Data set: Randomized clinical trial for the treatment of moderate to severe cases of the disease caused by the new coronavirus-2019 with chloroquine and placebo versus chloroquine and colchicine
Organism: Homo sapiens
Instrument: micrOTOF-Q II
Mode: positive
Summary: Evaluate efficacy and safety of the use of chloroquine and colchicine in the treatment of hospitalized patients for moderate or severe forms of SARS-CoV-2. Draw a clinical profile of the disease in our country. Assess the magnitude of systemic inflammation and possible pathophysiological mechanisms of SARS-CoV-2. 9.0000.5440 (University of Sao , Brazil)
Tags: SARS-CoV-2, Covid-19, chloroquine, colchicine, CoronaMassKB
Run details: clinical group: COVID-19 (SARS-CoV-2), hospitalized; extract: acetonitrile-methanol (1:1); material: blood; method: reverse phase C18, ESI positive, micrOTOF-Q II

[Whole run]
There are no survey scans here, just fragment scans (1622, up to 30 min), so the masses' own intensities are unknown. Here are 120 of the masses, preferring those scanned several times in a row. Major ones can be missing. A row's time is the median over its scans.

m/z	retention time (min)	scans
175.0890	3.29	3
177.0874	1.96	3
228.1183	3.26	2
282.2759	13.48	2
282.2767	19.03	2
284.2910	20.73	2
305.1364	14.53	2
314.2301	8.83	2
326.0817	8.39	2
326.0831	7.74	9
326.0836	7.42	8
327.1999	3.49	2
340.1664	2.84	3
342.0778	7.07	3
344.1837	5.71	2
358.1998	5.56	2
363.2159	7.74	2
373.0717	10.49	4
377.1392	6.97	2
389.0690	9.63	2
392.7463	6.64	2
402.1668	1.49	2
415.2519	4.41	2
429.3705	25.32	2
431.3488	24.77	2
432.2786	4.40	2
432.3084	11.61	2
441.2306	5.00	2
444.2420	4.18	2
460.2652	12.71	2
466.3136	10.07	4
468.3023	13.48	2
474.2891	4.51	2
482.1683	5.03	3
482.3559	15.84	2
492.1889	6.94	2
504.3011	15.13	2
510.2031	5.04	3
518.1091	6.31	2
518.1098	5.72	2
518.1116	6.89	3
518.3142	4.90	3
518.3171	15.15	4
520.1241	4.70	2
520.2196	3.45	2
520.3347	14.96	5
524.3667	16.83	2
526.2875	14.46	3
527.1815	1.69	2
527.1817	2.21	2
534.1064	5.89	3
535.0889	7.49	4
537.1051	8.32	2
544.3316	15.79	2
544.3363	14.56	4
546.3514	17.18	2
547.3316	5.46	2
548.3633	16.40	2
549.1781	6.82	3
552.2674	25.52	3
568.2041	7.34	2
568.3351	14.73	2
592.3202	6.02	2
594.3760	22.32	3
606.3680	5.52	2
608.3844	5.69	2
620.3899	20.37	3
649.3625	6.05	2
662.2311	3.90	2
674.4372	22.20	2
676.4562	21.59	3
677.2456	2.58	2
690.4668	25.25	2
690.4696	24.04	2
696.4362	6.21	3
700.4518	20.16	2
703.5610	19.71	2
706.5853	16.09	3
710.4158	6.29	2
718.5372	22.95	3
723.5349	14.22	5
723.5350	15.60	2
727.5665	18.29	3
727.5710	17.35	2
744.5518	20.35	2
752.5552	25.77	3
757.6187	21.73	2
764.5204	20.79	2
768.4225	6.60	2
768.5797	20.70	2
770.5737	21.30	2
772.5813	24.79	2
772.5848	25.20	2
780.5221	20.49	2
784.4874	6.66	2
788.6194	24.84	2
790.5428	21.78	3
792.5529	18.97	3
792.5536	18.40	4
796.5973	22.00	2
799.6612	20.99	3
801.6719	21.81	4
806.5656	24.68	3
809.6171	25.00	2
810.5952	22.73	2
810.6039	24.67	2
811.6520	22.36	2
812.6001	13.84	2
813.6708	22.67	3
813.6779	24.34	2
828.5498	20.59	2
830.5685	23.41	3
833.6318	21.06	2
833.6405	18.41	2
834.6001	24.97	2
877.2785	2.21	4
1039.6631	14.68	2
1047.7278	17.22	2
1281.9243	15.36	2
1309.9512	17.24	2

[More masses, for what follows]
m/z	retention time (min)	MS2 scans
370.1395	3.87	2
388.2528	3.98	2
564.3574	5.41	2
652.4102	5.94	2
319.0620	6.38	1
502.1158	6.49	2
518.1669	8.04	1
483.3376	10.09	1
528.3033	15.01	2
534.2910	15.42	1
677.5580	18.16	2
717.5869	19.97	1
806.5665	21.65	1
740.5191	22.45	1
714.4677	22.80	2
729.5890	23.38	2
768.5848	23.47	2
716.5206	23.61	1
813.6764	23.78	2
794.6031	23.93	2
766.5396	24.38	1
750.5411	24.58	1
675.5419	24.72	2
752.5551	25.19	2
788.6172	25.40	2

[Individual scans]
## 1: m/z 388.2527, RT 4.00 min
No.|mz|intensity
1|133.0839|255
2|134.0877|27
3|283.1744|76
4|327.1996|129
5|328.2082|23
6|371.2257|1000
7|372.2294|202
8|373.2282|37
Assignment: Likely Octaethylene glycol, OCCOCCOCCOCCOCCOCCOCCOCCO (C16H34O9, [M+NH4]+). Class: Organooxygen compounds.
Peak assignments:
m/z 371.2257 C16H35O9+ loss of NH3
m/z 327.1996 C14H31O8+ loss of C2H7NO
m/z 283.1744 C12H27O7+ loss of C4H11NO2
m/z 133.0839 C6H13O3+
Possible structures for C16H34O9 [M+NH4]+ (probability):
Octaethylene glycol, OCCOCCOCCOCCOCCOCCOCCOCCO, p=0.88
other, p=0.12

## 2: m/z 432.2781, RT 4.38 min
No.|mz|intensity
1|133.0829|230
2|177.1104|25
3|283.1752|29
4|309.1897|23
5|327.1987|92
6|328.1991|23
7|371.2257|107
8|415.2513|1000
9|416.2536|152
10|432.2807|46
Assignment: Likely Nonaethylene glycol, OCCOCCOCCOCCOCCOCCOCCOCCOCCO (C18H38O10, [M+NH4]+). Class: Organooxygen compounds.
Peak assignments:
m/z 432.2807 C18H42NO10+ precursor
m/z 415.2513 C18H39O10+ loss of NH3
m/z 371.2257 C16H35O9+ loss of C2H7NO
m/z 327.1987 C14H31O8+ loss of C4H11NO2
Possible structures for C18H38O10 [M+NH4]+ (probability):
Nonaethylene glycol, OCCOCCOCCOCCOCCOCCOCCOCCOCCO, p=0.86
other, p=0.14

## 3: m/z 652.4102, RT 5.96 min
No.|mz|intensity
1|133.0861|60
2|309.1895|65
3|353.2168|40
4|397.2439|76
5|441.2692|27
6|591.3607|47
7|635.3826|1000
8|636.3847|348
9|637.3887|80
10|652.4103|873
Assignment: Likely HO-PEG14-OH, OCCOCCOCCOCCOCCOCCOCCOCCOCCOCCOCCOCCOCCOCCO (C28H58O15, [M+NH4]+). Class: Organooxygen compounds.
Peak assignments:
m/z 652.4103 C28H62NO15+ precursor
m/z 635.3826 C28H59O15+ loss of NH3
m/z 591.3607 C26H55O14+ loss of C2H7NO
m/z 309.1895 C14H29O7+
m/z 133.0861 C6H13O3+
Possible structures for C28H58O15 [M+NH4]+ (probability):
HO-PEG14-OH, OCCOCCOCCOCCOCCOCCOCCOCCOCCOCCOCCOCCOCCOCCO, p=0.78
other, p=0.22

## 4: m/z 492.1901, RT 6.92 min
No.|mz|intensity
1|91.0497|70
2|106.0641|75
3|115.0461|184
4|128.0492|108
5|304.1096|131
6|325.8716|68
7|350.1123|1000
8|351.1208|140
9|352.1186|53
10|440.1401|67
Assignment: [M+H]+ of C22H29N5O6S; best candidate, uncertain: CCN1CCN(C(=O)NC(C(=O)NCC2NC(C(=O)O)C(C)(C)S2)c2ccccc2)C(=O)C1=O.
Peak assignments:
m/z 440.1401 C21H22N5O4S+
m/z 304.1096 C15H18N3O2S+ loss of C7H12N2O4
m/z 128.0492 C9H6N+
m/z 106.0641 C7H8N+
m/z 91.0497 C2H7N2O2+
Possible structures for C22H29N5O6S [M+H]+ (probability):
CCN1CCN(C(=O)NC(C(=O)NCC2NC(C(=O)O)C(C)(C)S2)c2ccccc2)C(=O)C1=O, p=0.69
other, p=0.31

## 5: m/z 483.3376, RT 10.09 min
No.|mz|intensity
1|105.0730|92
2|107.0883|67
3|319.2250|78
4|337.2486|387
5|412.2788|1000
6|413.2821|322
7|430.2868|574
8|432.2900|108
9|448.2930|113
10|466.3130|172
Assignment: glycocholic acid, CC(CCC(=O)NCC(=O)O)C1CCC2C3C(O)CC4CC(O)CCC4(C)C3CC(O)C12C or a close isomer (C26H43NO6, [M+NH4]+). Class: Steroids and steroid derivatives.
Peak assignments:
m/z 466.3130 C26H44NO6+ loss of NH3
Possible structures for C26H43NO6 [M+NH4]+ (probability):
glycocholic acid, CC(CCC(=O)NCC(=O)O)C1CCC2C3C(O)CC4CC(O)CCC4(C)C3CC(O)C12C, p=0.34
CC(CCC(=O)NCC(=O)O)C1CCC2C3(O)CCC4CC(O)CCC4(C)C3CC(O)C12C, p=0.15
glycohyocholic acid, CC(CCC(=O)NCC(=O)O)C1CCC2C3C(O)C(O)C4CC(O)CCC4(C)C3CCC12C, p=0.13
CC(CCC(=O)NCC(=O)O)C1CCC2C3CC(O)C4CC(O)CCC4(C)C3CC(O)C12C, p=0.12
other, p=0.26

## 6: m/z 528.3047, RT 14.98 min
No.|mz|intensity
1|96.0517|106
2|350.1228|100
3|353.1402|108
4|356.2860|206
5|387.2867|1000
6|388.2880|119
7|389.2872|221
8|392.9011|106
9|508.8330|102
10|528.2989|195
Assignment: Lipid: LPE 22:5 (C27H46NO7P, [M+H]+). Double-bond position and branching are not determined.
Peak assignments:
m/z 387.2867 C25H39O3+ loss of C2H8NO4P

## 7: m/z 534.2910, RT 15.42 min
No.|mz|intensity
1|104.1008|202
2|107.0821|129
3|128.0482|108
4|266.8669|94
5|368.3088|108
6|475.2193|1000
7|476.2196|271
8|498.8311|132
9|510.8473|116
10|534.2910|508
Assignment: A weak lead: LPC 16:0, C24H50NO7P, [M+K]+. This ion alone may not settle the call.
Peak assignments:
m/z 534.2910 C24H50KNO7P+ precursor
m/z 476.2196 C20H40KNO7P+ loss of C4H10
m/z 475.2193 C21H41KO7P+ loss of C3H9N

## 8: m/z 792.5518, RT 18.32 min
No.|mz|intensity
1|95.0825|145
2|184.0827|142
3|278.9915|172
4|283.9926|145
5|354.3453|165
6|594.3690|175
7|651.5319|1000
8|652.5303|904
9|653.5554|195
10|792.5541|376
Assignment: Lipid: PE 40:6 (C45H78NO8P, [M+H]+).
Peak assignments:
m/z 792.5541 C45H79NO8P+ precursor
m/z 651.5319 C43H71O4+ loss of C2H8NO4P
m/z 283.9926 C10H7NO7P+

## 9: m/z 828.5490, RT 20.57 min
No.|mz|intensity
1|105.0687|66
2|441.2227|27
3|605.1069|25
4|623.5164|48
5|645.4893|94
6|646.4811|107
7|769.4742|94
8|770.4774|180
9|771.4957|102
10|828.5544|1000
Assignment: A weak lead: PC O-38:7;O, C46H80NO8P, [M+Na]+.
Peak assignments:
m/z 828.5544 C46H80NNaO8P+ precursor
m/z 771.4957 C43H73NaO8P+ loss of C3H7N
m/z 770.4774 C42H70NNaO8P+ loss of C4H10
m/z 769.4742 C43H71NaO8P+ loss of C3H9N

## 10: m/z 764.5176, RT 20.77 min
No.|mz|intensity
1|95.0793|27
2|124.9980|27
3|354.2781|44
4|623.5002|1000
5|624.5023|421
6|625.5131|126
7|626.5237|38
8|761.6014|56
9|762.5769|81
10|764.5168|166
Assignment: PE 38:6, C43H74NO8P, [M+H]+; phosphatidylethanolamine by its class-specific fragments.
Peak assignments:
m/z 764.5168 C43H75NO8P+ precursor
m/z 623.5002 C41H67O4+ loss of C2H8NO4P

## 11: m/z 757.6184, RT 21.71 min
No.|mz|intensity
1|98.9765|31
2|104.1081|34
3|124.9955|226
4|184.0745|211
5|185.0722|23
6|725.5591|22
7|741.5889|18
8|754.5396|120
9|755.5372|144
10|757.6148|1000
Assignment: Fragments are those of a sphingomyelin. Mass fits SM 38:2;O2, C43H85N2O6P, as [M+H]+.
Peak assignments:
m/z 757.6148 C43H86N2O6P+ precursor
m/z 741.5889 C42H82N2O6P+ loss of CH4
m/z 104.1081 C5H14NO+

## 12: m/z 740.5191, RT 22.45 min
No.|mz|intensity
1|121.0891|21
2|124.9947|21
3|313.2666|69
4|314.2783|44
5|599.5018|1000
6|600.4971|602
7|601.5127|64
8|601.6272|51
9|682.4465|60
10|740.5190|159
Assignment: phosphatidylethanolamine; PE 36:4; C41H74NO8P; [M+H]+. Only the total of carbons and double bonds is known.
Peak assignments:
m/z 740.5190 C41H75NO8P+ precursor
m/z 682.4465 C37H65NO8P+ loss of C4H10
m/z 600.4971 C38H66NO4+ loss of C3H9O4P
m/z 599.5018 C39H67O4+ loss of C2H8NO4P

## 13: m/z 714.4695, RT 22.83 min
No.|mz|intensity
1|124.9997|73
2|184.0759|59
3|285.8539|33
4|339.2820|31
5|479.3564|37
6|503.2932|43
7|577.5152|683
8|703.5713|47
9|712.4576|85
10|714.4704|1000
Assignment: Probably PS 32:2, C38H70NO10P, as [M+H-H2O]+.
Peak assignments:
m/z 714.4704 C38H69NO9P+ precursor
m/z 577.5152 C37H69O4+ loss of CNO5P
m/z 184.0759 C12H10NO+
m/z 124.9997 C2H6O4P+

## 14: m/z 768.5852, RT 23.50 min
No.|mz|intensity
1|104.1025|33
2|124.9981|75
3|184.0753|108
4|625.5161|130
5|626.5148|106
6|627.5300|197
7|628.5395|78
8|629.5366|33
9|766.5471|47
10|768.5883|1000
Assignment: A weak lead: PC O-36:4, C44H82NO7P, [M+H]+.
Peak assignments:
m/z 768.5883 C44H83NO7P+ precursor
m/z 628.5395 C37H75NO4P+ loss of C7H8O3
m/z 184.0753 C12H10NO+
m/z 124.9981 C2H6O4P+

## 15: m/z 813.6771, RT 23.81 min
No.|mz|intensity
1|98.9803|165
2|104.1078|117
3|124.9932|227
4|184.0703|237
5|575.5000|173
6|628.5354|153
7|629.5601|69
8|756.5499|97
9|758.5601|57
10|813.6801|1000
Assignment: sphingomyelin; SM 42:2;O2; C47H93N2O6P; [M+H]+. Only the total of carbons and double bonds is known.
Peak assignments:
m/z 813.6801 C47H94N2O6P+ precursor
m/z 629.5601 C38H78O4P+ loss of C9H16N2O2
m/z 104.1078 C5H14NO+

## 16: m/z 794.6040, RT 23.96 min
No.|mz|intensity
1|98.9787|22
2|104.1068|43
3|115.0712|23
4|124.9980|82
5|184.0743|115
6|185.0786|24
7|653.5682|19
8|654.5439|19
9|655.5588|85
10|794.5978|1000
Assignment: ether phosphatidylcholine; PC O-38:5; C46H84NO7P; [M+H]+.
Peak assignments:
m/z 794.5978 C46H85NO7P+ precursor
m/z 124.9980 C2H6O4P+
m/z 104.1068 C5H14NO+

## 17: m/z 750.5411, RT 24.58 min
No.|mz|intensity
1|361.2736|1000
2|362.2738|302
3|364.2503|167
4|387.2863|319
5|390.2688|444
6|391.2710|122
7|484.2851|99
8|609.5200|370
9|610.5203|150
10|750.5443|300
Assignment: A weak lead: PE O-38:6, C43H76NO7P, [M+H]+.
Peak assignments:
m/z 750.5443 C43H77NO7P+ precursor
m/z 484.2851 C25H43NO6P+
m/z 387.2863 C25H39O3+
m/z 361.2736 C23H37O3+

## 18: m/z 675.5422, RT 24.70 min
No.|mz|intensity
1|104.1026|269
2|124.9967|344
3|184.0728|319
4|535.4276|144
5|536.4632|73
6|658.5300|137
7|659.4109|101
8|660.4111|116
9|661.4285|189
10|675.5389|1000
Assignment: SM 32:1;O2, C37H75N2O6P, [M+H]+; sphingomyelin by its class-specific fragments.
Peak assignments:
m/z 675.5389 C37H76N2O6P+ precursor
m/z 184.0728 C5H15NO4P+
m/z 124.9967 C4HN2O3+

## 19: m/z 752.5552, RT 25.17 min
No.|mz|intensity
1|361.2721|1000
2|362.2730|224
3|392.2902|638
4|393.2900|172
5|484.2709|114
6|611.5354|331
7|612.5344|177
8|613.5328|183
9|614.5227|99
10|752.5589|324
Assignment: A weak lead: PE O-38:5, C43H78NO7P, [M+H]+.
Peak assignments:
m/z 752.5589 C43H79NO7P+ precursor
m/z 614.5227 C36H73NO4P+ loss of C7H6O3
m/z 612.5344 C40H70NO3+ loss of C3H9O4P
m/z 611.5354 C41H71O3+ loss of C2H8NO4P
m/z 361.2721 C23H37O3+

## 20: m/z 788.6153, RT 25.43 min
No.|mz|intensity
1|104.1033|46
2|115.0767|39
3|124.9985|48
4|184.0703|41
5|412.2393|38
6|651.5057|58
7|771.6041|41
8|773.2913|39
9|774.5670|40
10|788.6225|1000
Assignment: Level 3: PC 36:1 | C44H86NO8P | [M+H]+. Sum composition; the individual chains are not resolved.
Peak assignments:
m/z 788.6225 C44H87NO8P+ precursor
m/z 124.9985 C2H6O4P+

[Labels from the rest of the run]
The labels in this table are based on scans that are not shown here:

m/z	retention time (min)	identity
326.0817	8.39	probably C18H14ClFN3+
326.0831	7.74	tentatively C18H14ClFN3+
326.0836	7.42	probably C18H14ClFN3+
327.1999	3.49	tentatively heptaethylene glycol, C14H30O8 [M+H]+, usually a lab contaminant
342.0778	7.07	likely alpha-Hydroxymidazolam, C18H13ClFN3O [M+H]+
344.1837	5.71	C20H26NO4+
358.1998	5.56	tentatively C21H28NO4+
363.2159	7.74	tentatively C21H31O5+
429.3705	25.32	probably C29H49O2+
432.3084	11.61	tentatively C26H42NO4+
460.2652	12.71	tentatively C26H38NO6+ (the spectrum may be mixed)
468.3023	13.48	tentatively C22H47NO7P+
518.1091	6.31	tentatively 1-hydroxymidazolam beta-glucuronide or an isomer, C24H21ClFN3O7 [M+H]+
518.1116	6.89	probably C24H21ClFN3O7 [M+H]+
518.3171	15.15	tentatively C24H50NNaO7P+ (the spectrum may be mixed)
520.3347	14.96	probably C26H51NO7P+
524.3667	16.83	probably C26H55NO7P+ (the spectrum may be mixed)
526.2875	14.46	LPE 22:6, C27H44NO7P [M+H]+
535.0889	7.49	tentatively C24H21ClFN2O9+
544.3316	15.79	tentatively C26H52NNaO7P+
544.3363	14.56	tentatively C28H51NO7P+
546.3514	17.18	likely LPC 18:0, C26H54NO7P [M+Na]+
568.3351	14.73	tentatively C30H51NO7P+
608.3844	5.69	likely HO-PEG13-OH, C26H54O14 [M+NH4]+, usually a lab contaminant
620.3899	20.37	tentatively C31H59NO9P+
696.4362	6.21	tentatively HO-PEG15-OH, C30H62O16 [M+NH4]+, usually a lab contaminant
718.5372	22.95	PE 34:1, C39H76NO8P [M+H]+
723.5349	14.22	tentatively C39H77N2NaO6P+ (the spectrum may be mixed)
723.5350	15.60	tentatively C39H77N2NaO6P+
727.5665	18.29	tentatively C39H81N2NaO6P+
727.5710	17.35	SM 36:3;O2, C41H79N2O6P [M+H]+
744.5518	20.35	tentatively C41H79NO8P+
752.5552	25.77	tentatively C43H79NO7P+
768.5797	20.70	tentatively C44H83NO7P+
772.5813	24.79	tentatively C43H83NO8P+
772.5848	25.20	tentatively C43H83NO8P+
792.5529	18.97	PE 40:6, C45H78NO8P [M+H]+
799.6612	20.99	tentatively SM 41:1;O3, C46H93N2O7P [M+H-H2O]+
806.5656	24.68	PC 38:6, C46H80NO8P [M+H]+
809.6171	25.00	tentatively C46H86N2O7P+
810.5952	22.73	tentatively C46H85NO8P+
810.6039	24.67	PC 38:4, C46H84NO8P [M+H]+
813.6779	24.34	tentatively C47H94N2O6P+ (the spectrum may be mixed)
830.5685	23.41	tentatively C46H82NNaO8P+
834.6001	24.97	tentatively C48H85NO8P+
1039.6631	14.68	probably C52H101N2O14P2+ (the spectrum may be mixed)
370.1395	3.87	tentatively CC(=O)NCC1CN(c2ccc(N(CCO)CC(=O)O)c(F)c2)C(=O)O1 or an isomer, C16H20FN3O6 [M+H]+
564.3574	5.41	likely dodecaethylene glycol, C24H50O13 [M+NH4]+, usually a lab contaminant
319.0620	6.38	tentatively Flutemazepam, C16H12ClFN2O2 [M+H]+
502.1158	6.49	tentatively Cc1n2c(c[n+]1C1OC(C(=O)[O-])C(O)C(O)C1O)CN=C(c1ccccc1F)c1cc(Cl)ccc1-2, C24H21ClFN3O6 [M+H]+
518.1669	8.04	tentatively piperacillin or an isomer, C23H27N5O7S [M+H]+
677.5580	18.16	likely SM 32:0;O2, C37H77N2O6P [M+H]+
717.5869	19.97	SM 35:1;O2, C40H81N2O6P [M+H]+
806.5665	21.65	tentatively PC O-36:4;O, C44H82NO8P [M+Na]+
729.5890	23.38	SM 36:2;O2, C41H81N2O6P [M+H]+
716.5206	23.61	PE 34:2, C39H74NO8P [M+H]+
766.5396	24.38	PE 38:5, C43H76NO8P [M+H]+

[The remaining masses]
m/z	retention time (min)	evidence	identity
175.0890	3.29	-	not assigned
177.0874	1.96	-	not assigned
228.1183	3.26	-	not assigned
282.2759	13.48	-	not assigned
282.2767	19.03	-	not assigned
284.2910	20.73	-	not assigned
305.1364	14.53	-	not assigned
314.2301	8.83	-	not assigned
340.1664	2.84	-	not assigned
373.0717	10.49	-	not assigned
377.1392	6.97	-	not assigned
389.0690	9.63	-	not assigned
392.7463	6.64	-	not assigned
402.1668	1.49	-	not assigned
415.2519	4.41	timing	probably [M+H]+ of the molecule that gives 432.2786 (likely Nonaethylene glycol), usually a lab contaminant
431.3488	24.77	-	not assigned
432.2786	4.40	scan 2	likely Nonaethylene glycol, C18H38O10 [M+NH4]+, usually a lab contaminant
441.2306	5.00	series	likely an ethoxylated polymer, in a series with steps of C2H4O
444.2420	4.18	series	likely an ethoxylated polymer, in a series with steps of C2H4O
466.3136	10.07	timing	probably [M+H]+ of the molecule that gives 483.3376 (glycocholic acid or an isomer)
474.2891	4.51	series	likely an ethoxylated polymer, in a series with steps of C2H4O
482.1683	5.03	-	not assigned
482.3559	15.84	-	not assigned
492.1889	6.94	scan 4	tentatively CCN1CCN(C(=O)NC(C(=O)NCC2NC(C(=O)O)C(C)(C)S2)c2ccccc2)C(=O)C1=O, C22H29N5O6S [M+H]+
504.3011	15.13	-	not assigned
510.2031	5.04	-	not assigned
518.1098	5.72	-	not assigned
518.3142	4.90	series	likely an ethoxylated polymer, in a series with steps of C2H4O
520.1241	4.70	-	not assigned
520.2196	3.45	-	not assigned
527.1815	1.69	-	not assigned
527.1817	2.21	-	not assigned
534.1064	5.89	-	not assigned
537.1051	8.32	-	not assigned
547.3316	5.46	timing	probably [M+H]+ of the molecule that gives 564.3574 (likely dodecaethylene glycol), usually a lab contaminant
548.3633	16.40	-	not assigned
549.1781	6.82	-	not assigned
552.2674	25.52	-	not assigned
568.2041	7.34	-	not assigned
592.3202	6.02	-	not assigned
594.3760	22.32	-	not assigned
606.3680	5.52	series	likely an ethoxylated polymer, in a series with steps of C2H4O
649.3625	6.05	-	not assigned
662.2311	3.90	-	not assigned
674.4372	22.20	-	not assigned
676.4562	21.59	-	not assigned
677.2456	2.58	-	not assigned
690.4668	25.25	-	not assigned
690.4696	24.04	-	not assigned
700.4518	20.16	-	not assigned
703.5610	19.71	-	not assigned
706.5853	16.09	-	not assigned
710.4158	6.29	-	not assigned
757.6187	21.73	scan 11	SM 38:2;O2, C43H85N2O6P [M+H]+
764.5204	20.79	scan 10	PE 38:6, C43H74NO8P [M+H]+
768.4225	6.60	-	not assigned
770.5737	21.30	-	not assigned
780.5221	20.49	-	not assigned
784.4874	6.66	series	likely an ethoxylated polymer, in a series with steps of C2H4O
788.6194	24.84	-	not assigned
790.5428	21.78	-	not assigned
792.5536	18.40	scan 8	PE 40:6, C45H78NO8P [M+H]+
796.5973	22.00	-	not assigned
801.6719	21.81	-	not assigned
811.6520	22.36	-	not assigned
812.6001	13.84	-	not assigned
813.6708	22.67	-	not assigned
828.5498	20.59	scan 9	tentatively PC O-38:7;O, C46H80NO8P [M+Na]+
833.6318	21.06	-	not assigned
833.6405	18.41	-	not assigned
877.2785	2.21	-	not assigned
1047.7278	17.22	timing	probably [2M+H]+ of the molecule that gives 546.3514 (likely LPC 18:0)
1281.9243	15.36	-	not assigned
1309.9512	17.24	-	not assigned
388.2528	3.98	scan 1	likely Octaethylene glycol, C16H34O9 [M+NH4]+, usually a lab contaminant
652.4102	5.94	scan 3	likely HO-PEG14-OH, C28H58O15 [M+NH4]+, usually a lab contaminant
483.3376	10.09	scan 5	glycocholic acid or an isomer, C26H43NO6 [M+NH4]+
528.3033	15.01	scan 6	LPE 22:5, C27H46NO7P [M+H]+
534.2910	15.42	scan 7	tentatively LPC 16:0, C24H50NO7P [M+K]+
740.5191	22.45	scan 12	PE 36:4, C41H74NO8P [M+H]+
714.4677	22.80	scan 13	likely PS 32:2, C38H70NO10P [M+H-H2O]+
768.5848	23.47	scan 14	tentatively PC O-36:4, C44H82NO7P [M+H]+
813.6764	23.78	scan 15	SM 42:2;O2, C47H93N2O6P [M+H]+
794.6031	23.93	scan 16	PC O-38:5, C46H84NO7P [M+H]+
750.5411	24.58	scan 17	tentatively PE O-38:6, C43H76NO7P [M+H]+
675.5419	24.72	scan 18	SM 32:1;O2, C37H75N2O6P [M+H]+
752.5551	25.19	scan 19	tentatively PE O-38:5, C43H78NO7P [M+H]+
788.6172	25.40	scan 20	PC 36:1, C44H86NO8P [M+H]+

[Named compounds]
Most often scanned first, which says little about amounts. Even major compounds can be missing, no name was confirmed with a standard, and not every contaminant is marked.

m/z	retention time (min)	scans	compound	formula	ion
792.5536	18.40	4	PE 40:6	C45H78NO8P	[M+H]+
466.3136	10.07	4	glycocholic acid or an isomer	C26H43NO6	probably [M+H]+
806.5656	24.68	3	PC 38:6	C46H80NO8P	[M+H]+
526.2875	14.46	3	LPE 22:6	C27H44NO7P	[M+H]+
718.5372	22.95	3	PE 34:1	C39H76NO8P	[M+H]+
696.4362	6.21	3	tentatively HO-PEG15-OH, usually a lab contaminant	C30H62O16	[M+NH4]+
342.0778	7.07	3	likely alpha-Hydroxymidazolam	C18H13ClFN3O	[M+H]+
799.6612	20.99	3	tentatively SM 41:1;O3	C46H93N2O7P	[M+H-H2O]+
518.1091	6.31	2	tentatively 1-hydroxymidazolam beta-glucuronide or an isomer	C24H21ClFN3O7	[M+H]+
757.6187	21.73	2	SM 38:2;O2	C43H85N2O6P	[M+H]+
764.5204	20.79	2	PE 38:6	C43H74NO8P	[M+H]+
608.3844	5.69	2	likely HO-PEG13-OH, usually a lab contaminant	C26H54O14	[M+NH4]+
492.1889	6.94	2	tentatively CCN1CCN(C(=O)NC(C(=O)NCC2NC(C(=O)O)C(C)(C)S2)c2ccccc2)C(=O)C1=O	C22H29N5O6S	[M+H]+
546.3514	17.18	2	likely LPC 18:0	C26H54NO7P	[M+Na]+
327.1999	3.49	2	tentatively heptaethylene glycol, usually a lab contaminant	C14H30O8	[M+H]+
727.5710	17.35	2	SM 36:3;O2	C41H79N2O6P	[M+H]+
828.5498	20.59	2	tentatively PC O-38:7;O	C46H80NO8P	[M+Na]+
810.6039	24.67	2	PC 38:4	C46H84NO8P	[M+H]+
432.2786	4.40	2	likely Nonaethylene glycol, usually a lab contaminant	C18H38O10	[M+NH4]+
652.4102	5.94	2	likely HO-PEG14-OH, usually a lab contaminant	C28H58O15	[M+NH4]+
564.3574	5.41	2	likely dodecaethylene glycol, usually a lab contaminant	C24H50O13	[M+NH4]+
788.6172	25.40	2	PC 36:1	C44H86NO8P	[M+H]+
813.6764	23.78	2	SM 42:2;O2	C47H93N2O6P	[M+H]+
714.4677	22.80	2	likely PS 32:2	C38H70NO10P	[M+H-H2O]+
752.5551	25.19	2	tentatively PE O-38:5	C43H78NO7P	[M+H]+
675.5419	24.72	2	SM 32:1;O2	C37H75N2O6P	[M+H]+
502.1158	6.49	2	tentatively Cc1n2c(c[n+]1C1OC(C(=O)[O-])C(O)C(O)C1O)CN=C(c1ccccc1F)c1cc(Cl)ccc1-2	C24H21ClFN3O6	[M+H]+
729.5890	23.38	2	SM 36:2;O2	C41H81N2O6P	[M+H]+
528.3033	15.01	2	LPE 22:5	C27H46NO7P	[M+H]+
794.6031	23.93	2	PC O-38:5	C46H84NO7P	[M+H]+
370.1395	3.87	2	tentatively CC(=O)NCC1CN(c2ccc(N(CCO)CC(=O)O)c(F)c2)C(=O)O1 or an isomer	C16H20FN3O6	[M+H]+
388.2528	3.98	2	likely Octaethylene glycol, usually a lab contaminant	C16H34O9	[M+NH4]+
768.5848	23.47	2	tentatively PC O-36:4	C44H82NO7P	[M+H]+
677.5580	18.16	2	likely SM 32:0;O2	C37H77N2O6P	[M+H]+
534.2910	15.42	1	tentatively LPC 16:0	C24H50NO7P	[M+K]+
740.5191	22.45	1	PE 36:4	C41H74NO8P	[M+H]+
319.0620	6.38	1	tentatively Flutemazepam	C16H12ClFN2O2	[M+H]+
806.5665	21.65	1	tentatively PC O-36:4;O	C44H82NO8P	[M+Na]+
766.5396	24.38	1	PE 38:5	C43H76NO8P	[M+H]+
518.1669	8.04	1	tentatively piperacillin or an isomer	C23H27N5O7S	[M+H]+
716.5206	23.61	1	PE 34:2	C39H74NO8P	[M+H]+
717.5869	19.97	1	SM 35:1;O2	C40H81N2O6P	[M+H]+
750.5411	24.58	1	tentatively PE O-38:6	C43H76NO7P	[M+H]+